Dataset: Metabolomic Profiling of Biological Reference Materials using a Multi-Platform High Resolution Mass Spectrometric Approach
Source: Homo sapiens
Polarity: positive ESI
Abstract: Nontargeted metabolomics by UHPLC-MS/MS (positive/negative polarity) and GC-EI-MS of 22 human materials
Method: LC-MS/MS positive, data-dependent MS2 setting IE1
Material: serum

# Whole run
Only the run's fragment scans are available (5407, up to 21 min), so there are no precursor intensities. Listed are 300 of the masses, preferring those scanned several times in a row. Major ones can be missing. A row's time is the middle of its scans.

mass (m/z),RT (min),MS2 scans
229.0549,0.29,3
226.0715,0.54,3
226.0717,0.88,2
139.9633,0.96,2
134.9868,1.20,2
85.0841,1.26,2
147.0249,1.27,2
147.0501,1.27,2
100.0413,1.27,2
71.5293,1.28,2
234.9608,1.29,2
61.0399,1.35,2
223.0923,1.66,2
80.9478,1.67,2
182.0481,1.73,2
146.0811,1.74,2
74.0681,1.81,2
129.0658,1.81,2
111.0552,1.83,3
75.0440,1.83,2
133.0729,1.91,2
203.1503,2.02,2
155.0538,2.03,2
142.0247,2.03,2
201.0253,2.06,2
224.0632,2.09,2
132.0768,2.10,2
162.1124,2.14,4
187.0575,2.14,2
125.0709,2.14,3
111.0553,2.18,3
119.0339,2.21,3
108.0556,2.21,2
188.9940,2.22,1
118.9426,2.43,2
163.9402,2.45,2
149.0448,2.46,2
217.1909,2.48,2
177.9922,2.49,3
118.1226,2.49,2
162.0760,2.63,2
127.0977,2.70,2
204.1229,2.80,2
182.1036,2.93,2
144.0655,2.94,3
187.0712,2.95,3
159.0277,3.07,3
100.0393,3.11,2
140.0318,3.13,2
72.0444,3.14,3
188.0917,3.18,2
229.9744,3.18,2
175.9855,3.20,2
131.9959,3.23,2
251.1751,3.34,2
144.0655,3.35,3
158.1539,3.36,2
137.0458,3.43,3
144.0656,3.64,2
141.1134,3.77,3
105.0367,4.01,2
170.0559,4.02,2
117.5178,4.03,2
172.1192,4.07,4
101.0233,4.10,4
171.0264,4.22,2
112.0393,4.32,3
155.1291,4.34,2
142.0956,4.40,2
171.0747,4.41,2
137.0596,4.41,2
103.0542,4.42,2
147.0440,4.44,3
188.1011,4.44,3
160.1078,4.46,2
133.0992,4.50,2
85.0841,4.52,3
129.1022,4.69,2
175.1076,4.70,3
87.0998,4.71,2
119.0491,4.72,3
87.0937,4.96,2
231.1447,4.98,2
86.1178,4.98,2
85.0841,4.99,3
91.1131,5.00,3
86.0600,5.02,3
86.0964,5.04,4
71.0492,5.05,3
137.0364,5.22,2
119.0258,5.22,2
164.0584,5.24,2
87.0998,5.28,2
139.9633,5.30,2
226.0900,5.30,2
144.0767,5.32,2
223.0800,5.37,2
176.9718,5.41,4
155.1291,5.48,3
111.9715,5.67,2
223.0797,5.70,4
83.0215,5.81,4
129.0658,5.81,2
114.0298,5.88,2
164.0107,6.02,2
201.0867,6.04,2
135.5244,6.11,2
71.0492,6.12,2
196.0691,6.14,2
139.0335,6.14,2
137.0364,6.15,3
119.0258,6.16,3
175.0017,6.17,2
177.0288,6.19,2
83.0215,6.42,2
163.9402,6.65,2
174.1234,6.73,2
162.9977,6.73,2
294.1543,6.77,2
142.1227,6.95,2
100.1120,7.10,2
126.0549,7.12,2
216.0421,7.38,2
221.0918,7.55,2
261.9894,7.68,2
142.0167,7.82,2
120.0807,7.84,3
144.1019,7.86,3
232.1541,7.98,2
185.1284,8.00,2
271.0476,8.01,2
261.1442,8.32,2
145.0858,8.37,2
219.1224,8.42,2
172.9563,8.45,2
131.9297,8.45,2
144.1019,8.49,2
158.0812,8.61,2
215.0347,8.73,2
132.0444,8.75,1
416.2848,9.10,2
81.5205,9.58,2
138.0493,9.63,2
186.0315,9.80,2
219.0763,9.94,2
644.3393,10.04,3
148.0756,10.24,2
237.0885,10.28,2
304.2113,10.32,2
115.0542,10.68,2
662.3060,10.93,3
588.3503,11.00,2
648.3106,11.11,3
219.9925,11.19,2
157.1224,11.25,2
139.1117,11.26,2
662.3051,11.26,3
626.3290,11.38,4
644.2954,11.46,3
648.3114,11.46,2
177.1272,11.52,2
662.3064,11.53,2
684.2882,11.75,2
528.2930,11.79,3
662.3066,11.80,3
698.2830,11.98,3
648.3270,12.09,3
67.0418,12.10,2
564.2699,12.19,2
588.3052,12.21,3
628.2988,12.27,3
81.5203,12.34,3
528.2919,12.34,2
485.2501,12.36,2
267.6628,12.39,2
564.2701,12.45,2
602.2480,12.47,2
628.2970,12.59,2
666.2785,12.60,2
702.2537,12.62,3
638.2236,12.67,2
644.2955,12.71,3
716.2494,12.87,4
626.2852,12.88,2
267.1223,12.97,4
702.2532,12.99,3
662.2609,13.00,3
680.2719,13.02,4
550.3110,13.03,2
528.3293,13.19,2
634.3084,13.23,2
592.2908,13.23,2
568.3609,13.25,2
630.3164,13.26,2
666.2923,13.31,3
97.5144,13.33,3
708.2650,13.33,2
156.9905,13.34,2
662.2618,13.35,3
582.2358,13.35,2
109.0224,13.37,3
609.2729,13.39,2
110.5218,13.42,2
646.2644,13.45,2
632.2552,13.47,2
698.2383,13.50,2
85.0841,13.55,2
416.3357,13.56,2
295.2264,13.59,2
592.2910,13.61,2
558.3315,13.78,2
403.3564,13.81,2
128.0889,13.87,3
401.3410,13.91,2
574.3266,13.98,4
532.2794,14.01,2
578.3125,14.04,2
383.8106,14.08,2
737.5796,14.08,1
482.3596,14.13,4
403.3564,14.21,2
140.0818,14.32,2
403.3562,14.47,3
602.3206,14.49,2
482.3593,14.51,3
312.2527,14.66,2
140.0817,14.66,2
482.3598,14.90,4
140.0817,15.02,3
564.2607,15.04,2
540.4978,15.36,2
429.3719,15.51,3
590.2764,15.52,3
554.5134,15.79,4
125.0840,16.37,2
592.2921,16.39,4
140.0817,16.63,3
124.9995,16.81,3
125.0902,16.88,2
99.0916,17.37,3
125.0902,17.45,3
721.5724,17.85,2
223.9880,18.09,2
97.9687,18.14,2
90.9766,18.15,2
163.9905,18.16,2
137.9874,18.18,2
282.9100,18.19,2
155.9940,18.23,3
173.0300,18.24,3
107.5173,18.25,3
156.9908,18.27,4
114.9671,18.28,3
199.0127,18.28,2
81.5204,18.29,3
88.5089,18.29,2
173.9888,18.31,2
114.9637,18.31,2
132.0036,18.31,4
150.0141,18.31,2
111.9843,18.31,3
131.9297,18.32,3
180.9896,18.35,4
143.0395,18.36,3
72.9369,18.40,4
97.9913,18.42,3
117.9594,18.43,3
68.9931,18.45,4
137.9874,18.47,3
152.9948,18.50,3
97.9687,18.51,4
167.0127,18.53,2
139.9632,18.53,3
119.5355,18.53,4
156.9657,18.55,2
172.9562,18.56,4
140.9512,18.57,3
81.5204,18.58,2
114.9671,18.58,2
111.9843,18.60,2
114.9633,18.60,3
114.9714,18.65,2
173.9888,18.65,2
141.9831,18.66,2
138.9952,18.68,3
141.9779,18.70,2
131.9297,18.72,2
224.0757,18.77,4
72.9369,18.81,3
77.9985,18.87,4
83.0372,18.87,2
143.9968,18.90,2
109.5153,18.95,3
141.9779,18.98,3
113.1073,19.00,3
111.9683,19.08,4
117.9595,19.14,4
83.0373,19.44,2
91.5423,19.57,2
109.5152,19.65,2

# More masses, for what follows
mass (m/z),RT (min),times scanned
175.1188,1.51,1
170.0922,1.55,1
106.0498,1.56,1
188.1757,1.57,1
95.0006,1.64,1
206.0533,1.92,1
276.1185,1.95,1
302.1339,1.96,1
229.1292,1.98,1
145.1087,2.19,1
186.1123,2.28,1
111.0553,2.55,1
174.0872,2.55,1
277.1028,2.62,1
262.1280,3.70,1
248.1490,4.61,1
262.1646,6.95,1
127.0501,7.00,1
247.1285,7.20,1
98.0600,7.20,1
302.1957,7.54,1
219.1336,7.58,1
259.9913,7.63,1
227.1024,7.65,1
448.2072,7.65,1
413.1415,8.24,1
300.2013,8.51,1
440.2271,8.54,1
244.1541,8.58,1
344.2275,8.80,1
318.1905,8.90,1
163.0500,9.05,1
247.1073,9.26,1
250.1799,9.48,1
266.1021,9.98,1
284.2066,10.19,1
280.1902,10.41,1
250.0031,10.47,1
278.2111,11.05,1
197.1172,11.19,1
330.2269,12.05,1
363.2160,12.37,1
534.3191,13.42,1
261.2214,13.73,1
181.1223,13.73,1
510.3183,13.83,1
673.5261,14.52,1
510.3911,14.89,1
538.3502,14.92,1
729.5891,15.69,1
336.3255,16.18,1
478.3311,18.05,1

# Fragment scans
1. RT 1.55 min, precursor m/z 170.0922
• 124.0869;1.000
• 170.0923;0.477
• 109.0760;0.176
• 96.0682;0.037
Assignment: [M+H]+ of C7H11N3O2, probably 1-Methyl-L-histidine, Cn1cnc(CC(N)C(=O)O)c1.
Ranked candidates for C7H11N3O2 [M+H]+:
  1-Methyl-L-histidine, Cn1cnc(CC(N)C(=O)O)c1 (0.79)
  3-methylhistidine, Cn1cncc1CC(N)C(=O)O (0.04)
  other (0.17)
Peaks:
  109.0760: C6H9N2+ (loss of CH3NO2)
  124.0869: C6H10N3+ (loss of CH2O2)
  170.0923: C7H12N3O2+ (precursor)

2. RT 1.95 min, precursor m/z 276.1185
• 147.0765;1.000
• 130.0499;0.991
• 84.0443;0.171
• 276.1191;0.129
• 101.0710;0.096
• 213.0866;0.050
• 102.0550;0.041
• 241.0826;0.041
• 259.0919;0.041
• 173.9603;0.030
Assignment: [M+H]+ of gamma-Glutamylglutamine (C10H17N3O6); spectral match. N=C(O)CCC(N=C(O)CCC(N)C(=O)O)C(=O)O Ambiguous: Glu-Gln (NC(=O)CCC(NC(=O)C(N)CCC(=O)O)C(=O)O) fits too.
Peaks:
  84.0443: C4H6NO+
  101.0710: C4H9N2O+
  102.0550: C4H8NO2+
  130.0499: C5H8NO3+
  147.0765: C5H11N2O3+
  213.0866: C9H13N2O4+ (loss of CH5NO2)
  241.0826: C10H13N2O5+ (loss of H2O + NH3)
  259.0919: C10H15N2O6+ (loss of NH3)
  276.1191: C10H18N3O6+ (precursor)

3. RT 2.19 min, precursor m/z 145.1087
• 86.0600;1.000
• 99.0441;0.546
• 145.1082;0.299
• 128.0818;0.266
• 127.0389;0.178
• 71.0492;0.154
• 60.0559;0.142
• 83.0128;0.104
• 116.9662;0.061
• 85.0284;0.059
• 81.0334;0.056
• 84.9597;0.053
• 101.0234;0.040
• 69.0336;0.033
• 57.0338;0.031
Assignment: [M+H]+ of C5H12N4O, probably 4-guanidinobutanamide, NC(=O)CCCN=C(N)N.
Ranked candidates for C5H12N4O [M+H]+:
  4-guanidinobutanamide, NC(=O)CCCN=C(N)N (0.72)
  4-(hydrazinylmethylideneamino)butanamide, NN=CNCCCC(N)=O (0.05)
  other (0.23)
Peaks:
  86.0600: C4H8NO+ (piece *CCCC(N)=O)
  128.0818: C5H10N3O+ (loss of NH3)
  145.1082: C5H13N4O+ (precursor)

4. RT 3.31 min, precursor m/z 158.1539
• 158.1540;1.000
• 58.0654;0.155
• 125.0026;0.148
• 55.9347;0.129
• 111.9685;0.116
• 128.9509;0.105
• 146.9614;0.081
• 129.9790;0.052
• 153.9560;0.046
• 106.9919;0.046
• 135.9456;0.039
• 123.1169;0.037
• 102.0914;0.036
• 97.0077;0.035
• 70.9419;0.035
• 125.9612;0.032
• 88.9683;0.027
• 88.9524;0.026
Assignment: Tentatively 2,2,6,6-Tetramethyl-4-piperidinol, CC1(C)CC(O)CC(C)(C)N1 (C9H19NO, [M+H]+).

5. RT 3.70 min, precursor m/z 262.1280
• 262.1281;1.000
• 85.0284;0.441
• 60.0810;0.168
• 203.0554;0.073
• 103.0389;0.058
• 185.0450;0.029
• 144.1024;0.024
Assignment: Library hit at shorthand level: CAR 4:1;O2 | C11H19NO6 | [M+H]+.
Peaks:
  60.0810: C3H10N+
  85.0284: C4H5O2+
  103.0389: C4H7O3+
  144.1024: C7H14NO2+
  185.0450: C8H9O5+
  203.0554: C8H11O6+ (loss of C3H9N)
  262.1281: C11H20NO6+ (precursor)

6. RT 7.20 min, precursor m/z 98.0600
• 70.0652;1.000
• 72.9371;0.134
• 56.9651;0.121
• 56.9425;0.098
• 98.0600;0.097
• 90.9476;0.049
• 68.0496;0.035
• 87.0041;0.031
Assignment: [M+H-H2O]+ of C5H9NO2; a weak lead is Proline, O=C(O)C1CCCN1 or something close to it. Class: Carboxylic acids and derivatives.
Ranked candidates for C5H9NO2 [M+H-H2O]+:
  Proline, O=C(O)C1CCCN1 (0.42)
  other (0.58)
Peaks:
  70.0652: C4H8N+ (loss of CO)
  98.0600: C5H8NO+ (precursor)

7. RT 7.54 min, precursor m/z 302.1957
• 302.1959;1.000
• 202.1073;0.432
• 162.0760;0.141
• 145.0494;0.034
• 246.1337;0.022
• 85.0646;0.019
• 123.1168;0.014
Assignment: [M+H]+ of C15H27NO5, probably CC1(C)CC(O)CC(C)(C)N1CCOC(=O)CCC(=O)O.
Ranked candidates for C15H27NO5 [M+H]+:
  CC1(C)CC(O)CC(C)(C)N1CCOC(=O)CCC(=O)O (0.73)
  other (0.27)
Peaks:
  85.0646: C5H9O+
  145.0494: C6H9O4+ (piece *CCOC(=O)CCC(=O)O)
  162.0760: C6H12NO4+
  202.1073: C9H16NO4+
  246.1337: C11H20NO5+ (loss of C4H8)
  302.1959: C15H28NO5+ (precursor)

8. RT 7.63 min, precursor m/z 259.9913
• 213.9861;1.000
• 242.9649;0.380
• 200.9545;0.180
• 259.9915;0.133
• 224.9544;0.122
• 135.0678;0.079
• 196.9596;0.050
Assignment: [M+H]+ of C9H10BrNO3, probably 3-Bromo-tyrosine, NC(Cc1ccc(O)c(Br)c1)C(=O)O. Class: Carboxylic acids and derivatives.
Ranked candidates for C9H10BrNO3 [M+H]+:
  3-Bromo-tyrosine, NC(Cc1ccc(O)c(Br)c1)C(=O)O (0.75)
  other (0.25)
Peaks:
  196.9596: C8H6BrO+ (loss of CH5NO2)
  200.9545: C7H6BrO2+ (loss of C2H5NO)
  213.9861: C8H9BrNO+ (loss of CH2O2)
  224.9544: C9H6BrO2+ (loss of H2O + NH3)
  242.9649: C9H8BrO3+ (loss of NH3)
  259.9915: C9H11BrNO3+ (precursor)

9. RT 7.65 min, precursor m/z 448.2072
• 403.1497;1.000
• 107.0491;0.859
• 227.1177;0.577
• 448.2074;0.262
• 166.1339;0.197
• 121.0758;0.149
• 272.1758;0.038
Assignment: [M+H]+ of C22H29N3O7; probably CN(C)CCN(Cc1ccc(OC2OC(C(=O)O)C(O)C(O)C2O)cc1)c1ccccn1 or a near isomer.
Peaks:
  107.0491: C7H7O+
  121.0758: C7H9N2+
  166.1339: C9H16N3+
  227.1177: C14H15N2O+
  403.1497: C20H23N2O7+ (loss of C2H7N)
  448.2074: C22H30N3O7+ (precursor)

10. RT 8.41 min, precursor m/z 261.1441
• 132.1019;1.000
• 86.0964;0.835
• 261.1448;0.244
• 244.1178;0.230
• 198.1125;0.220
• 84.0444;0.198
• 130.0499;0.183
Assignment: [M+H]+, C11H20N2O5, CC(C)CC(N=C(O)CCC(N)C(=O)O)C(=O)O, gamma-Glutamylleucine [level 2] A positional isomer or stereoisomer could give the same spectrum.
Peaks:
  84.0444: C4H6NO+
  86.0964: C5H12N+
  130.0499: C5H8NO3+
  132.1019: C6H14NO2+
  198.1125: C10H16NO3+ (loss of CH5NO2)
  244.1178: C11H18NO5+ (loss of NH3)
  261.1448: C11H21N2O5+ (precursor)

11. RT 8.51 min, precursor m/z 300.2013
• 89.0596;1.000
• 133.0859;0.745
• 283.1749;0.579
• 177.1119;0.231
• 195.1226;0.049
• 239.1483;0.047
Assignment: Best structure, with high confidence: Hexaethylene glycol, OCCOCCOCCOCCOCCOCCO (C12H26O7, [M+NH4]+). Class: Organooxygen compounds.
Ranked candidates for C12H26O7 [M+NH4]+:
  Hexaethylene glycol, OCCOCCOCCOCCOCCOCCO (0.95)
  other (0.05)
Peaks:
  89.0596: C4H9O2+ (piece *CCOCCO)
  133.0859: C6H13O3+ (piece *CCOCCOCCO)
  195.1226: C8H19O5+ (piece *OCCOCCOCCOCCO)
  239.1483: C10H23O6+ (piece *OCCOCCOCCOCCOCCO)
  283.1749: C12H27O7+ (loss of NH3)

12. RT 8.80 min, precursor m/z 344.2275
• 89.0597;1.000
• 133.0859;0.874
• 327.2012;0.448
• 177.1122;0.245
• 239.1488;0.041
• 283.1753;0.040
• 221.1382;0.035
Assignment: Best structure, with high confidence: heptaethylene glycol, OCCOCCOCCOCCOCCOCCOCCO (C14H30O8, [M+NH4]+). Class: Organooxygen compounds.
Ranked candidates for C14H30O8 [M+NH4]+:
  heptaethylene glycol, OCCOCCOCCOCCOCCOCCOCCO (0.96)
  other (0.04)
Peaks:
  89.0597: C4H9O2+ (piece *CCOCCO)
  133.0859: C6H13O3+ (piece *CCOCCOCCO)
  177.1122: C8H17O4+ (piece *CCOCCOCCOCCO)
  239.1488: C10H23O6+ (piece *OCCOCCOCCOCCOCCO)
  283.1753: C12H27O7+ (piece *OCCOCCOCCOCCOCCOCCO)
  327.2012: C14H31O8+ (loss of NH3)

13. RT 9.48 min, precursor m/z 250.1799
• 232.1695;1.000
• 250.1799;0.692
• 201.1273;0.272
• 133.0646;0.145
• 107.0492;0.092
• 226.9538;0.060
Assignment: Tentatively N,O-Didesvenlafaxine, CNCC(c1ccc(O)cc1)C1(O)CCCCC1 (C15H23NO2, [M+H]+).
Ranked candidates for C15H23NO2 [M+H]+:
  N,O-Didesvenlafaxine, CNCC(c1ccc(O)cc1)C1(O)CCCCC1 (0.67)
  CNCC(O)c1ccc(O)c2c1CCC(C)(C)C2 (0.03)
  other (0.30)
Peaks:
  107.0492: C7H7O+
  133.0646: C9H9O+
  201.1273: C14H17O+
  232.1695: C15H22NO+ (loss of H2O)
  250.1799: C15H24NO2+ (precursor)

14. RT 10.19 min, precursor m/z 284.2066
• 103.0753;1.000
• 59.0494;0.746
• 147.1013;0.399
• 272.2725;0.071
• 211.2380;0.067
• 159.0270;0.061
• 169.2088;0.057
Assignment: [M+NH4]+ of C12H26O6, probably 2,5,8,11,14,17-Hexaoxaoctadecane, COCCOCCOCCOCCOCCOC.
Ranked candidates for C12H26O6 [M+NH4]+:
  2,5,8,11,14,17-Hexaoxaoctadecane, COCCOCCOCCOCCOCCOC (0.85)
  other (0.15)
Peaks:
  59.0494: C3H7O+
  103.0753: C5H11O2+ (piece *CCOCCOC)
  147.1013: C7H15O3+ (piece *CCOCCOCCOC)

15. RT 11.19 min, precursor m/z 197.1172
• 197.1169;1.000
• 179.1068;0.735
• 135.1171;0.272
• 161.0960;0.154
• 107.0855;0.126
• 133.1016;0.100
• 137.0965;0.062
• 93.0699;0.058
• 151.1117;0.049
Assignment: Loliolide, C11H16O3, [M+H]+, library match (level 2). SMILES CC1(C)CC(O)CC2(C)OC(=O)C=C12.
Peaks:
  93.0699: C7H9+
  107.0855: C8H11+ (loss of C3H6O3)
  133.1016: C10H13+ (loss of CH2O2 + H2O)
  135.1171: C10H15+ (loss of CH2O3)
  137.0965: C9H13O+ (loss of C2H4O2)
  151.1117: C10H15O+ (loss of CH2O2)
  161.0960: C11H13O+ (loss of 2 H2O)
  179.1068: C11H15O2+ (loss of H2O)
  197.1169: C11H17O3+ (precursor)

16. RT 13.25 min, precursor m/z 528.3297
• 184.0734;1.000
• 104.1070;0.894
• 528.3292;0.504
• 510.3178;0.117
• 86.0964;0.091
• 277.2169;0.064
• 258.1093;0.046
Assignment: A weak lead: LPC 16:0;O2, C24H50NO9P, [M+H]+.
Peaks:
  86.0964: C5H12N+
  104.1070: C5H14NO+
  184.0734: C5H15NO4P+
  258.1093: C8H21NO6P+
  277.2169: C18H29O2+
  510.3178: C24H49NO8P+ (loss of H2O)
  528.3292: C24H51NO9P+ (precursor)

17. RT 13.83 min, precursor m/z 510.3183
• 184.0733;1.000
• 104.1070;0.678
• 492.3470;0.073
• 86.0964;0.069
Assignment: A weak lead: LPC 16:1;O, C24H48NO8P, [M+H]+.
Peaks:
  86.0964: C5H12N+
  104.1070: C5H14NO+
  184.0733: C5H15NO4P+

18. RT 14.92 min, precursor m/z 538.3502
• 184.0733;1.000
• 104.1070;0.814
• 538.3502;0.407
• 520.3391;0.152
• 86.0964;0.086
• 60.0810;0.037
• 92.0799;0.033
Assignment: Lipid LPC 18:1;O (C26H52NO8P, [M+H]+); chains and positions are not fixed.
Peaks:
  86.0964: C5H12N+
  104.1070: C5H14NO+
  184.0733: C5H15NO4P+
  520.3391: C26H51NO7P+ (loss of H2O)
  538.3502: C26H53NO8P+ (precursor)

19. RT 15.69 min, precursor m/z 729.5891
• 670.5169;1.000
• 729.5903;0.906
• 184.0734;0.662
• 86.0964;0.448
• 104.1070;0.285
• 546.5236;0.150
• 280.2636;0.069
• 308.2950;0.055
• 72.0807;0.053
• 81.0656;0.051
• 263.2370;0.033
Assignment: Probably SM 36:2;O2, C41H81N2O6P, as [M+H]+.
Peaks:
  72.0807: C4H10N+
  86.0964: C5H12N+
  104.1070: C5H14NO+
  184.0734: C5H15NO4P+
  280.2636: C18H34NO+
  308.2950: C20H38NO+
  546.5236: C36H68NO2+
  670.5169: C38H73NO6P+ (loss of C3H9N)
  729.5903: C41H82N2O6P+ (precursor)

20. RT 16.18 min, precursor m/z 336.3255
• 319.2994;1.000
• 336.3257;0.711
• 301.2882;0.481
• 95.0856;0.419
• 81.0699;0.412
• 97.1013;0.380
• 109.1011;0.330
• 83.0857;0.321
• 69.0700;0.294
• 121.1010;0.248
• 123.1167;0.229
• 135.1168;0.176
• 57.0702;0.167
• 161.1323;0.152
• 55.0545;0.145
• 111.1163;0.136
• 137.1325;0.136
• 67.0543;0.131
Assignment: A weak lead: FA 22:2 amide, C22H41NO, [M+H]+.
Peaks:
  55.0545: C4H7+
  57.0702: C4H9+
  67.0543: C5H7+
  69.0700: C5H9+
  81.0699: C6H9+
  83.0857: C6H11+
  95.0856: C7H11+
  97.1013: C7H13+
  109.1011: C8H13+
  111.1163: C8H15+
  121.1010: C9H13+
  123.1167: C9H15+
  135.1168: C10H15+
  137.1325: C10H17+
  161.1323: C12H17+
  301.2882: C22H37+ (loss of H2O + NH3)
  319.2994: C22H39O+ (loss of NH3)
  336.3257: C22H42NO+ (precursor)

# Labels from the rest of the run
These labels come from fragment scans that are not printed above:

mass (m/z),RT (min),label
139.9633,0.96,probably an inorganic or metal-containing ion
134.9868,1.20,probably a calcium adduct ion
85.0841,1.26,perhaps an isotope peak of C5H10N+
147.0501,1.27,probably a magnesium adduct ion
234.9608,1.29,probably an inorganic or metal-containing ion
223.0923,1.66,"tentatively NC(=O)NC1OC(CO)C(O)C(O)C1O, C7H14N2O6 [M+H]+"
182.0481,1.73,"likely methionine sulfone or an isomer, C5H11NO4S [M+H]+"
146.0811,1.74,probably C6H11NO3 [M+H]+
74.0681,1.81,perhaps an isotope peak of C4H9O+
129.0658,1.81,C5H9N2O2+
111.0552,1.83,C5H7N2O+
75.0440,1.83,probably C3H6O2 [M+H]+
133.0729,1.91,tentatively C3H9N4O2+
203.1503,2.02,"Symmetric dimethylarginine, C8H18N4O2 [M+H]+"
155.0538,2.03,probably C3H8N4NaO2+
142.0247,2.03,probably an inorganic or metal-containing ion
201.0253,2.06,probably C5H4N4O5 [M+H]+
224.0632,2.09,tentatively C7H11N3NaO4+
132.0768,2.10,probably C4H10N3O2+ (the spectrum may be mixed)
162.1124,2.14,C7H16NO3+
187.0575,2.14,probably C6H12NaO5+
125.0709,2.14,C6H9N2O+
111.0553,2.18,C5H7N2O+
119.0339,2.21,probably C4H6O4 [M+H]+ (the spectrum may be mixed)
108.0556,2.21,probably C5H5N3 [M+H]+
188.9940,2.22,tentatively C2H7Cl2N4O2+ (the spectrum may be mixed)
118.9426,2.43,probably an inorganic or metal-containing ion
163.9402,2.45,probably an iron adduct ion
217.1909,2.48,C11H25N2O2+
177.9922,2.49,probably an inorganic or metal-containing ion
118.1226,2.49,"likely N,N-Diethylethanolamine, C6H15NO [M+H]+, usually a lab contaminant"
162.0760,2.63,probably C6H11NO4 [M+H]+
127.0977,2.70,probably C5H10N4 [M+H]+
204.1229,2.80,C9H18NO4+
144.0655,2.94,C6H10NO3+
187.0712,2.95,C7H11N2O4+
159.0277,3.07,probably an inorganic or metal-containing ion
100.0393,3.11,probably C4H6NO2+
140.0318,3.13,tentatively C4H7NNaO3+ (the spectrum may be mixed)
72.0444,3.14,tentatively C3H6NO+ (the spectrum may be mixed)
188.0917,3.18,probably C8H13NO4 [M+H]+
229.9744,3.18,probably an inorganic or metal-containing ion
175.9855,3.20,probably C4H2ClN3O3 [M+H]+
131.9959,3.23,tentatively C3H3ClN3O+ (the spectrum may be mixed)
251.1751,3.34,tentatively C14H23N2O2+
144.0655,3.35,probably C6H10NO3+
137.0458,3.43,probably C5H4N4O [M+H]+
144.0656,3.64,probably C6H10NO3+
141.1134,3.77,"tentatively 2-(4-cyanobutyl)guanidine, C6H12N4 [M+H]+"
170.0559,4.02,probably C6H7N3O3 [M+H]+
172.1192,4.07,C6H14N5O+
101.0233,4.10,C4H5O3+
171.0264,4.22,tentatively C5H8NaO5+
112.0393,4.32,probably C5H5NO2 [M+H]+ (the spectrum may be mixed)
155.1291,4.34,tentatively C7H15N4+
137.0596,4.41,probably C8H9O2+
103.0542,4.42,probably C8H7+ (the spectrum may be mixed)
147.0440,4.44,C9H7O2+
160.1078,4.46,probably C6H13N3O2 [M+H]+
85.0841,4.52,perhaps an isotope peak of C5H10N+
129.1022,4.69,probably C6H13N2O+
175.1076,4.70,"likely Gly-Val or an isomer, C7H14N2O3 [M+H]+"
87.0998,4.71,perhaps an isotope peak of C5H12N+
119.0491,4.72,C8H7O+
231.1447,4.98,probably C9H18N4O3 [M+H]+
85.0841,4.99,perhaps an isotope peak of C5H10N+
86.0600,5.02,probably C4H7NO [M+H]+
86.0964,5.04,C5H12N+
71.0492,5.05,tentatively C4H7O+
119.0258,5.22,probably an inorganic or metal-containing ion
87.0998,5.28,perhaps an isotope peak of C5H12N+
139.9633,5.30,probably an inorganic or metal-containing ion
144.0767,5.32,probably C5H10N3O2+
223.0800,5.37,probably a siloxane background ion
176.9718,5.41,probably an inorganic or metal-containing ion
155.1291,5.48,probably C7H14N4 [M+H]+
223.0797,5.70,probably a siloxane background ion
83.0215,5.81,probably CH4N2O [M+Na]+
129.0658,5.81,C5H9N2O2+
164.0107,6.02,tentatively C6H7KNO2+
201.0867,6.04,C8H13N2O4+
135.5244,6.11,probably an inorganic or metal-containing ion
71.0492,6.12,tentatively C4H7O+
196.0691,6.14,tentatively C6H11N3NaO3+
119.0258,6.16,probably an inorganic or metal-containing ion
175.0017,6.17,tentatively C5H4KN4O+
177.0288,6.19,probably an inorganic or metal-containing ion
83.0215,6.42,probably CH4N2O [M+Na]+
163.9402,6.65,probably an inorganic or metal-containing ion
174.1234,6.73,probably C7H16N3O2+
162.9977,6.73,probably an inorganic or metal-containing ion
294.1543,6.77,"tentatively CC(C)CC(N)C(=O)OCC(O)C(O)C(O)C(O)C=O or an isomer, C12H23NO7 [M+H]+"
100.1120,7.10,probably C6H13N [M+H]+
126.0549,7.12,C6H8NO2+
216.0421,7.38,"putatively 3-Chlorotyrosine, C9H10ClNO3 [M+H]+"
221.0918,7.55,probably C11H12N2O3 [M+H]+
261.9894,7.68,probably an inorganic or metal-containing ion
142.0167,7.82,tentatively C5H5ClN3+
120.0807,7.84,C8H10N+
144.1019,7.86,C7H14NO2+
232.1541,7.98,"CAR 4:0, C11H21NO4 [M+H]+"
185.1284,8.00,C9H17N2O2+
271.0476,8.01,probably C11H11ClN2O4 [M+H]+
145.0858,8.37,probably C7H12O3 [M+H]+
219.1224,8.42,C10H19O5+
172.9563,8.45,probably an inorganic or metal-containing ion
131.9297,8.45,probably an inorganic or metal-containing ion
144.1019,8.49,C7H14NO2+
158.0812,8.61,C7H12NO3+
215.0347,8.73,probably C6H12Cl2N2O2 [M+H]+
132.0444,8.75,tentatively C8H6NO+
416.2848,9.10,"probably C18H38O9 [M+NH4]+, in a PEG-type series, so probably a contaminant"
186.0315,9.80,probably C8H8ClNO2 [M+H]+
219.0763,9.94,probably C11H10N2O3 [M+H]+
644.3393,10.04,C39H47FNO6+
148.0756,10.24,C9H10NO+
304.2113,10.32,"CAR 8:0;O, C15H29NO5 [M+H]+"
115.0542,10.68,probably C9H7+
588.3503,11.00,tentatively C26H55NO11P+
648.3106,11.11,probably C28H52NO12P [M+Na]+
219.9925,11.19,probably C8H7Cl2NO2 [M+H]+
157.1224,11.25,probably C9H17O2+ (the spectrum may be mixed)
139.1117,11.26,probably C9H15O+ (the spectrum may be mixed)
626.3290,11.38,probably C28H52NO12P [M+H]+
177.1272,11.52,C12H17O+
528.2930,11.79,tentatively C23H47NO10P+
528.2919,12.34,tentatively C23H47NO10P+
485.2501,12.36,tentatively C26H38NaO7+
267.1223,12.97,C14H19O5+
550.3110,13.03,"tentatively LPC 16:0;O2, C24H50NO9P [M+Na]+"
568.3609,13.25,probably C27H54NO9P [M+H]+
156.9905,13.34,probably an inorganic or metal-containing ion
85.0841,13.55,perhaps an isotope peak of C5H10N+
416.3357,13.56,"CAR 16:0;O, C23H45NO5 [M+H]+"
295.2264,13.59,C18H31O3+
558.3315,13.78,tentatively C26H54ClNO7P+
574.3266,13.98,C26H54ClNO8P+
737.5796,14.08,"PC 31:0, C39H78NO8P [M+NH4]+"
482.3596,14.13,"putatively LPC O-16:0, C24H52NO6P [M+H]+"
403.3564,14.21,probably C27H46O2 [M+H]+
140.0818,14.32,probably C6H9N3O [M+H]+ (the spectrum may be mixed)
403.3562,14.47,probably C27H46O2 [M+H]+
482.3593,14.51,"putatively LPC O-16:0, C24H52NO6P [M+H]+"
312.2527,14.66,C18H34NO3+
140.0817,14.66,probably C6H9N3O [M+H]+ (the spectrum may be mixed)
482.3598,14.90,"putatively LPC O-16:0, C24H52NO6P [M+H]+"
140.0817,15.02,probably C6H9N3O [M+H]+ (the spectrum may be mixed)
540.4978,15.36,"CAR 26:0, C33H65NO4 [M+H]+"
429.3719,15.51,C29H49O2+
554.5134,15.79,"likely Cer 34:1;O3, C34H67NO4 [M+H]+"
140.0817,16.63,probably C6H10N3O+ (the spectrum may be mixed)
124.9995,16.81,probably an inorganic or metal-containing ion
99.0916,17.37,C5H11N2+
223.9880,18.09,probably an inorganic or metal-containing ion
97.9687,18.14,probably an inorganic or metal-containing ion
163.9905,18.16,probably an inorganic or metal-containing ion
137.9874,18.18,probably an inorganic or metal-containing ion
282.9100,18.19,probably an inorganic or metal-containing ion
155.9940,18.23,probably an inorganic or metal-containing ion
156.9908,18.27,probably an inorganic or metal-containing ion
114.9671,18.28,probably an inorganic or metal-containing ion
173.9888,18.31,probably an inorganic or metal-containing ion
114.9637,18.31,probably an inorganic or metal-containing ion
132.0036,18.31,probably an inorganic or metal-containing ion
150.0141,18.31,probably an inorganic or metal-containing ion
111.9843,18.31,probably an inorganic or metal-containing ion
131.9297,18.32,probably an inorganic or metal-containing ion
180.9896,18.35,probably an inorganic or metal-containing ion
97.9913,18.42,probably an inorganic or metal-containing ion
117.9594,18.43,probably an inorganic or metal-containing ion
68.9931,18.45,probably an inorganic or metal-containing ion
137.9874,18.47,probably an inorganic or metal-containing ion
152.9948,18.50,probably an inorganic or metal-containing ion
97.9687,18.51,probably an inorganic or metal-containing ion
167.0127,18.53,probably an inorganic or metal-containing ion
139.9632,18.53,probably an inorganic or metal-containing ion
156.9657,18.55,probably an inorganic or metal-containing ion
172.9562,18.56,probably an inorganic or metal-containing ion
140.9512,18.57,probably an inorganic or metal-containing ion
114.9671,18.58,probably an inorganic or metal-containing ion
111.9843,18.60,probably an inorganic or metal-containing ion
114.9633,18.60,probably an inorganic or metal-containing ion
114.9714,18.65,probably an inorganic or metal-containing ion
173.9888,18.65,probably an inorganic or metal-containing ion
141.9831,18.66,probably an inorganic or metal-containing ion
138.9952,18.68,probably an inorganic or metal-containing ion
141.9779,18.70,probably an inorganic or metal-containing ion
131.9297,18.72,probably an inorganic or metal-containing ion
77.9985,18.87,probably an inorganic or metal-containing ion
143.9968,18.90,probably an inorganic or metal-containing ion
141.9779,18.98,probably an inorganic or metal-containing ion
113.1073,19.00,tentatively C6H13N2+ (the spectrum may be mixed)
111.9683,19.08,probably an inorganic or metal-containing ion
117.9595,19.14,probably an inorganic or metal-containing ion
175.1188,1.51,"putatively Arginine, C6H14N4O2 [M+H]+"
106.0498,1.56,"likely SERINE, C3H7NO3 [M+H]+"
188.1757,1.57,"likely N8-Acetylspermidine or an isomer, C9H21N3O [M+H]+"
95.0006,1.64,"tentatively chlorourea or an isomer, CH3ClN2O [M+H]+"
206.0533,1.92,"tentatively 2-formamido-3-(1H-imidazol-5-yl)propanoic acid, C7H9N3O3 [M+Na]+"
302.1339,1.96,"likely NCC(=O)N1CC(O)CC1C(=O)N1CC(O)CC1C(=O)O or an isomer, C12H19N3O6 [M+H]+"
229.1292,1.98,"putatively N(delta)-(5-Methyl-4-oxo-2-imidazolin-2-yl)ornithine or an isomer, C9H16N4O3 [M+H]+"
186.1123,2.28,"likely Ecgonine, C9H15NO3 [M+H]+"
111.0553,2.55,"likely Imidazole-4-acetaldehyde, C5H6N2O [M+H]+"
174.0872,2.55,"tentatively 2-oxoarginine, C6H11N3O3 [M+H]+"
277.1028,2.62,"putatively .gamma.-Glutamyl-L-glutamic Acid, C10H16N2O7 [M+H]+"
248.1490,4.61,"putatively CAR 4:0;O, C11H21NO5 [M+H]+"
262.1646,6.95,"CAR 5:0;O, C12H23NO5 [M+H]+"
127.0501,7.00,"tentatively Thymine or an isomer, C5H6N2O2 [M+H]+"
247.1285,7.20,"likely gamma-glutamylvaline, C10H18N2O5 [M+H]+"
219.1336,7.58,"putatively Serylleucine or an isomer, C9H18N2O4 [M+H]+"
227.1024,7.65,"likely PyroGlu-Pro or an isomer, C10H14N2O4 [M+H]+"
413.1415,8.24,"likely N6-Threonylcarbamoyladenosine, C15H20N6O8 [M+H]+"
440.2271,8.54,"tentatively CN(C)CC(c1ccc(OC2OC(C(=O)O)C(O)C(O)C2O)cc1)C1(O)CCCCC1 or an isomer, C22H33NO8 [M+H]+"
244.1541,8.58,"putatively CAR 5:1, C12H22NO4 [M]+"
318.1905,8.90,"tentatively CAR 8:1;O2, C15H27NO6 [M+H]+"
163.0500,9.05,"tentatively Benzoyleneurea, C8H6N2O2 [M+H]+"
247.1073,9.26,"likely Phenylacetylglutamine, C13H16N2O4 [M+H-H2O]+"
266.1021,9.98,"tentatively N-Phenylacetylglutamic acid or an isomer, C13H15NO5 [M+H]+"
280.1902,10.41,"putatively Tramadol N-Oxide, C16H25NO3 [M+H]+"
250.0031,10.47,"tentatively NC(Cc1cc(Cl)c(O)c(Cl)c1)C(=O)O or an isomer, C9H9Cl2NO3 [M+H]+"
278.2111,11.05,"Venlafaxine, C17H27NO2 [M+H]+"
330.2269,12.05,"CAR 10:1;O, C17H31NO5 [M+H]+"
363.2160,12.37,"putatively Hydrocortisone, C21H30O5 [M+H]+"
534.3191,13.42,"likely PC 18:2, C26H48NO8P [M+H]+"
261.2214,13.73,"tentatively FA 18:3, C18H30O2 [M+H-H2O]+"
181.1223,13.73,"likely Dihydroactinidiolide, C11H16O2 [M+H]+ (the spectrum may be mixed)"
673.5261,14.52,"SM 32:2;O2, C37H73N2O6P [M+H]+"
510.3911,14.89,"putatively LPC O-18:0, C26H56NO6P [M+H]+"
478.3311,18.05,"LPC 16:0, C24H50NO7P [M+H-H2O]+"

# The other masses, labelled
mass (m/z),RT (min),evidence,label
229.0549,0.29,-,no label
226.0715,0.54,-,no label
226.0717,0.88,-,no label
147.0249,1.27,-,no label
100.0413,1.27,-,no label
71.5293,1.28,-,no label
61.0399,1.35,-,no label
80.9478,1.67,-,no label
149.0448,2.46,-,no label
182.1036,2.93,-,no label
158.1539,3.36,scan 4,"tentatively 2,2,6,6-Tetramethyl-4-piperidinol, C9H19NO [M+H]+, usually a lab contaminant"
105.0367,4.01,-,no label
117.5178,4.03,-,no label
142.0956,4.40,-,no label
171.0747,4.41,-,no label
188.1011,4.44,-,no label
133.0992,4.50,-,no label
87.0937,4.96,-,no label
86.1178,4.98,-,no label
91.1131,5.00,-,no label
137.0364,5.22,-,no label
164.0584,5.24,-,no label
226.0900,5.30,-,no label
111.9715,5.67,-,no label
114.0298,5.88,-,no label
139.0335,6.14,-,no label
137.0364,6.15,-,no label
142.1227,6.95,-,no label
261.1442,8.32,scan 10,"putatively gamma-Glutamylleucine or an isomer, C11H20N2O5 [M+H]+"
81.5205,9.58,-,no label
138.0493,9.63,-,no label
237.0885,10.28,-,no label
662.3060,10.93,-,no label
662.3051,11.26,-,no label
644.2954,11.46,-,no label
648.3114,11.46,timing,probably [M+Na]+ of the molecule that gives 626.3290 (C28H52NO12P)
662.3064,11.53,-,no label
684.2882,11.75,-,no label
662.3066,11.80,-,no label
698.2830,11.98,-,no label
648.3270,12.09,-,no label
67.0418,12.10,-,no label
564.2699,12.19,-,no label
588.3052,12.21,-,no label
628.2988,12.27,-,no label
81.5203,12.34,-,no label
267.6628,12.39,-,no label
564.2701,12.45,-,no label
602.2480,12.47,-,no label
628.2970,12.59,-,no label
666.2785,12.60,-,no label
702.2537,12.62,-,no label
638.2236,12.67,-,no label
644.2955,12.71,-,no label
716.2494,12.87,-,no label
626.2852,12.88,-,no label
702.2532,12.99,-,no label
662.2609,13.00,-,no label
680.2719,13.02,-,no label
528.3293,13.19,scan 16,"tentatively LPC 16:0;O2, C24H50NO9P [M+H]+"
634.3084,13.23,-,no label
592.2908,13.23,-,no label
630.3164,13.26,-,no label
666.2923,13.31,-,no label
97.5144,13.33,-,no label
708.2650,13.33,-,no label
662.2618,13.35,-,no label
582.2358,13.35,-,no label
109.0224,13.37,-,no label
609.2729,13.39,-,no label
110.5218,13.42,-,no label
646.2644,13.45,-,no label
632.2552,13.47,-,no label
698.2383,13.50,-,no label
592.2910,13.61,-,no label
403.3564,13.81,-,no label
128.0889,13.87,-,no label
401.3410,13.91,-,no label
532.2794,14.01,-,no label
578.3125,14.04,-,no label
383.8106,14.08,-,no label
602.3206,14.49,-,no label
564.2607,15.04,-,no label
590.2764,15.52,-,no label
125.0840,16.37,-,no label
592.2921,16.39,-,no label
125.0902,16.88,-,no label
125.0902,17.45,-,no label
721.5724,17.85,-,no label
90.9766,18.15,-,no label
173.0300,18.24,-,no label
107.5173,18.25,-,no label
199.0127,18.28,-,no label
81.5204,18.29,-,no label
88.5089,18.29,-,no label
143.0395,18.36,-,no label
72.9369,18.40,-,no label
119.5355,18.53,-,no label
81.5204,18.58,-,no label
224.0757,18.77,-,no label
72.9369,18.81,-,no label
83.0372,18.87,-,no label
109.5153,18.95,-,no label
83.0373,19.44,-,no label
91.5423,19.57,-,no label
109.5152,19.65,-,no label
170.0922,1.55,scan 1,"likely 1-Methyl-L-histidine, C7H11N3O2 [M+H]+"
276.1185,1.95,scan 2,"putatively gamma-Glutamylglutamine or an isomer, C10H17N3O6 [M+H]+"
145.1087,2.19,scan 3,"likely 4-guanidinobutanamide, C5H12N4O [M+H]+"
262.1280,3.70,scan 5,"putatively CAR 4:1;O2, C11H19NO6 [M+H]+"
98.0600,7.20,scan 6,"tentatively Proline or an isomer, C5H9NO2 [M+H-H2O]+"
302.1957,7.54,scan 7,"likely CC1(C)CC(O)CC(C)(C)N1CCOC(=O)CCC(=O)O, C15H27NO5 [M+H]+, usually a lab contaminant"
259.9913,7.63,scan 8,"likely 3-Bromo-tyrosine, C9H10BrNO3 [M+H]+"
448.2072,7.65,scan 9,"likely CN(C)CCN(Cc1ccc(OC2OC(C(=O)O)C(O)C(O)C2O)cc1)c1ccccn1 or an isomer, C22H29N3O7 [M+H]+"
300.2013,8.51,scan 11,"Hexaethylene glycol, C12H26O7 [M+NH4]+, usually a lab contaminant"
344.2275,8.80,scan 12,"heptaethylene glycol, C14H30O8 [M+NH4]+, usually a lab contaminant"
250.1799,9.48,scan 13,"tentatively N,O-Didesvenlafaxine, C15H23NO2 [M+H]+"
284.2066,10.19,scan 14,"likely 2,5,8,11,14,17-Hexaoxaoctadecane, C12H26O6 [M+NH4]+, usually a lab contaminant"
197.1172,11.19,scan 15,"putatively Loliolide, C11H16O3 [M+H]+"
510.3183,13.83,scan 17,"tentatively LPC 16:1;O, C24H48NO8P [M+H]+"
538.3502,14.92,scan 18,"LPC 18:1;O, C26H52NO8P [M+H]+"
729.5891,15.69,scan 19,"likely SM 36:2;O2, C41H81N2O6P [M+H]+"
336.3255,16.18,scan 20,"tentatively FA 22:2 amide, C22H41NO [M+H]+, usually a lab contaminant"

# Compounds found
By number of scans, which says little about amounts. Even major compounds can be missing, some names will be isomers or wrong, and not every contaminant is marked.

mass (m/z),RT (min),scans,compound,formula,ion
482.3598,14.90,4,putatively LPC O-16:0,C24H52NO6P,[M+H]+
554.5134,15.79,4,likely Cer 34:1;O3,C34H67NO4,[M+H]+
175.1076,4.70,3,likely Gly-Val or an isomer,C7H14N2O3,[M+H]+
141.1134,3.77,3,tentatively 2-(4-cyanobutyl)guanidine,C6H12N4,[M+H]+
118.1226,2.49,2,"likely N,N-Diethylethanolamine, usually a lab contaminant",C6H15NO,[M+H]+
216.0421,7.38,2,putatively 3-Chlorotyrosine,C9H10ClNO3,[M+H]+
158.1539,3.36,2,"tentatively 2,2,6,6-Tetramethyl-4-piperidinol, usually a lab contaminant",C9H19NO,[M+H]+
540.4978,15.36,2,CAR 26:0,C33H65NO4,[M+H]+
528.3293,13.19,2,tentatively LPC 16:0;O2,C24H50NO9P,[M+H]+
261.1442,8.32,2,putatively gamma-Glutamylleucine or an isomer,C11H20N2O5,[M+H]+
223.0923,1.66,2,tentatively NC(=O)NC1OC(CO)C(O)C(O)C1O,C7H14N2O6,[M+H]+
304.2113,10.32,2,CAR 8:0;O,C15H29NO5,[M+H]+
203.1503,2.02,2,Symmetric dimethylarginine,C8H18N4O2,[M+H]+
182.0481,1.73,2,likely methionine sulfone or an isomer,C5H11NO4S,[M+H]+
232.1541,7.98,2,CAR 4:0,C11H21NO4,[M+H]+
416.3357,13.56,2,CAR 16:0;O,C23H45NO5,[M+H]+
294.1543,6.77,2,tentatively CC(C)CC(N)C(=O)OCC(O)C(O)C(O)C(O)C=O or an isomer,C12H23NO7,[M+H]+
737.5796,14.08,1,PC 31:0,C39H78NO8P,[M+NH4]+
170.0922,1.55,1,likely 1-Methyl-L-histidine,C7H11N3O2,[M+H]+
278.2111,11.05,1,Venlafaxine,C17H27NO2,[M+H]+
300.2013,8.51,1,"Hexaethylene glycol, usually a lab contaminant",C12H26O7,[M+NH4]+
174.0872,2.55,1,tentatively 2-oxoarginine,C6H11N3O3,[M+H]+
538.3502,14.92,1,LPC 18:1;O,C26H52NO8P,[M+H]+
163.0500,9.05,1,tentatively Benzoyleneurea,C8H6N2O2,[M+H]+
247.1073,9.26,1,likely Phenylacetylglutamine,C13H16N2O4,[M+H-H2O]+
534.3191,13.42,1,likely PC 18:2,C26H48NO8P,[M+H]+
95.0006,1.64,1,tentatively chlorourea or an isomer,CH3ClN2O,[M+H]+
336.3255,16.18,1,"tentatively FA 22:2 amide, usually a lab contaminant",C22H41NO,[M+H]+
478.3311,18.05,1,LPC 16:0,C24H50NO7P,[M+H-H2O]+
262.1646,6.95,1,CAR 5:0;O,C12H23NO5,[M+H]+
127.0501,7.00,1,tentatively Thymine or an isomer,C5H6N2O2,[M+H]+
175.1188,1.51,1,putatively Arginine,C6H14N4O2,[M+H]+
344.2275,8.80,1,"heptaethylene glycol, usually a lab contaminant",C14H30O8,[M+NH4]+
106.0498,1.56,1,likely SERINE,C3H7NO3,[M+H]+
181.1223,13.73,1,likely Dihydroactinidiolide (the spectrum may be mixed),C11H16O2,[M+H]+
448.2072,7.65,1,likely CN(C)CCN(Cc1ccc(OC2OC(C(=O)O)C(O)C(O)C2O)cc1)c1ccccn1 or an isomer,C22H29N3O7,[M+H]+
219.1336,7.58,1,putatively Serylleucine or an isomer,C9H18N2O4,[M+H]+
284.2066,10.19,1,"likely 2,5,8,11,14,17-Hexaoxaoctadecane, usually a lab contaminant",C12H26O6,[M+NH4]+
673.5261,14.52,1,SM 32:2;O2,C37H73N2O6P,[M+H]+
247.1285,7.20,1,likely gamma-glutamylvaline,C10H18N2O5,[M+H]+
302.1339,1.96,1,likely NCC(=O)N1CC(O)CC1C(=O)N1CC(O)CC1C(=O)O or an isomer,C12H19N3O6,[M+H]+
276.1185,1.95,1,putatively gamma-Glutamylglutamine or an isomer,C10H17N3O6,[M+H]+
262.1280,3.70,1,putatively CAR 4:1;O2,C11H19NO6,[M+H]+
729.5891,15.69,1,likely SM 36:2;O2,C41H81N2O6P,[M+H]+
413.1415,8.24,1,likely N6-Threonylcarbamoyladenosine,C15H20N6O8,[M+H]+
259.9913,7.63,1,likely 3-Bromo-tyrosine,C9H10BrNO3,[M+H]+
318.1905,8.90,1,tentatively CAR 8:1;O2,C15H27NO6,[M+H]+
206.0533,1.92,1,tentatively 2-formamido-3-(1H-imidazol-5-yl)propanoic acid,C7H9N3O3,[M+Na]+
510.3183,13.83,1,tentatively LPC 16:1;O,C24H48NO8P,[M+H]+
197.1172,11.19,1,putatively Loliolide,C11H16O3,[M+H]+
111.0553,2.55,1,likely Imidazole-4-acetaldehyde,C5H6N2O,[M+H]+
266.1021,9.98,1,tentatively N-Phenylacetylglutamic acid or an isomer,C13H15NO5,[M+H]+
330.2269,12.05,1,CAR 10:1;O,C17H31NO5,[M+H]+
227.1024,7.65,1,likely PyroGlu-Pro or an isomer,C10H14N2O4,[M+H]+
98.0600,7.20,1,tentatively Proline or an isomer,C5H9NO2,[M+H-H2O]+
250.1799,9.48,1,"tentatively N,O-Didesvenlafaxine",C15H23NO2,[M+H]+
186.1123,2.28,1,likely Ecgonine,C9H15NO3,[M+H]+
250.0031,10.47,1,tentatively NC(Cc1cc(Cl)c(O)c(Cl)c1)C(=O)O or an isomer,C9H9Cl2NO3,[M+H]+
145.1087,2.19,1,likely 4-guanidinobutanamide,C5H12N4O,[M+H]+
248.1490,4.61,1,putatively CAR 4:0;O,C11H21NO5,[M+H]+
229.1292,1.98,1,putatively N(delta)-(5-Methyl-4-oxo-2-imidazolin-2-yl)ornithine or an isomer,C9H16N4O3,[M+H]+
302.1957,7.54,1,"likely CC1(C)CC(O)CC(C)(C)N1CCOC(=O)CCC(=O)O, usually a lab contaminant",C15H27NO5,[M+H]+
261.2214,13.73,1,tentatively FA 18:3,C18H30O2,[M+H-H2O]+
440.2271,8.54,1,tentatively CN(C)CC(c1ccc(OC2OC(C(=O)O)C(O)C(O)C2O)cc1)C1(O)CCCCC1 or an isomer,C22H33NO8,[M+H]+
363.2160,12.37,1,putatively Hydrocortisone,C21H30O5,[M+H]+
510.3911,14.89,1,putatively LPC O-18:0,C26H56NO6P,[M+H]+
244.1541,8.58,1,putatively CAR 5:1,C12H22NO4,[M]+
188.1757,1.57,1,likely N8-Acetylspermidine or an isomer,C9H21N3O,[M+H]+
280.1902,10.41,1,putatively Tramadol N-Oxide,C16H25NO3,[M+H]+
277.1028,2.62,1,putatively .gamma.-Glutamyl-L-glutamic Acid,C10H16N2O7,[M+H]+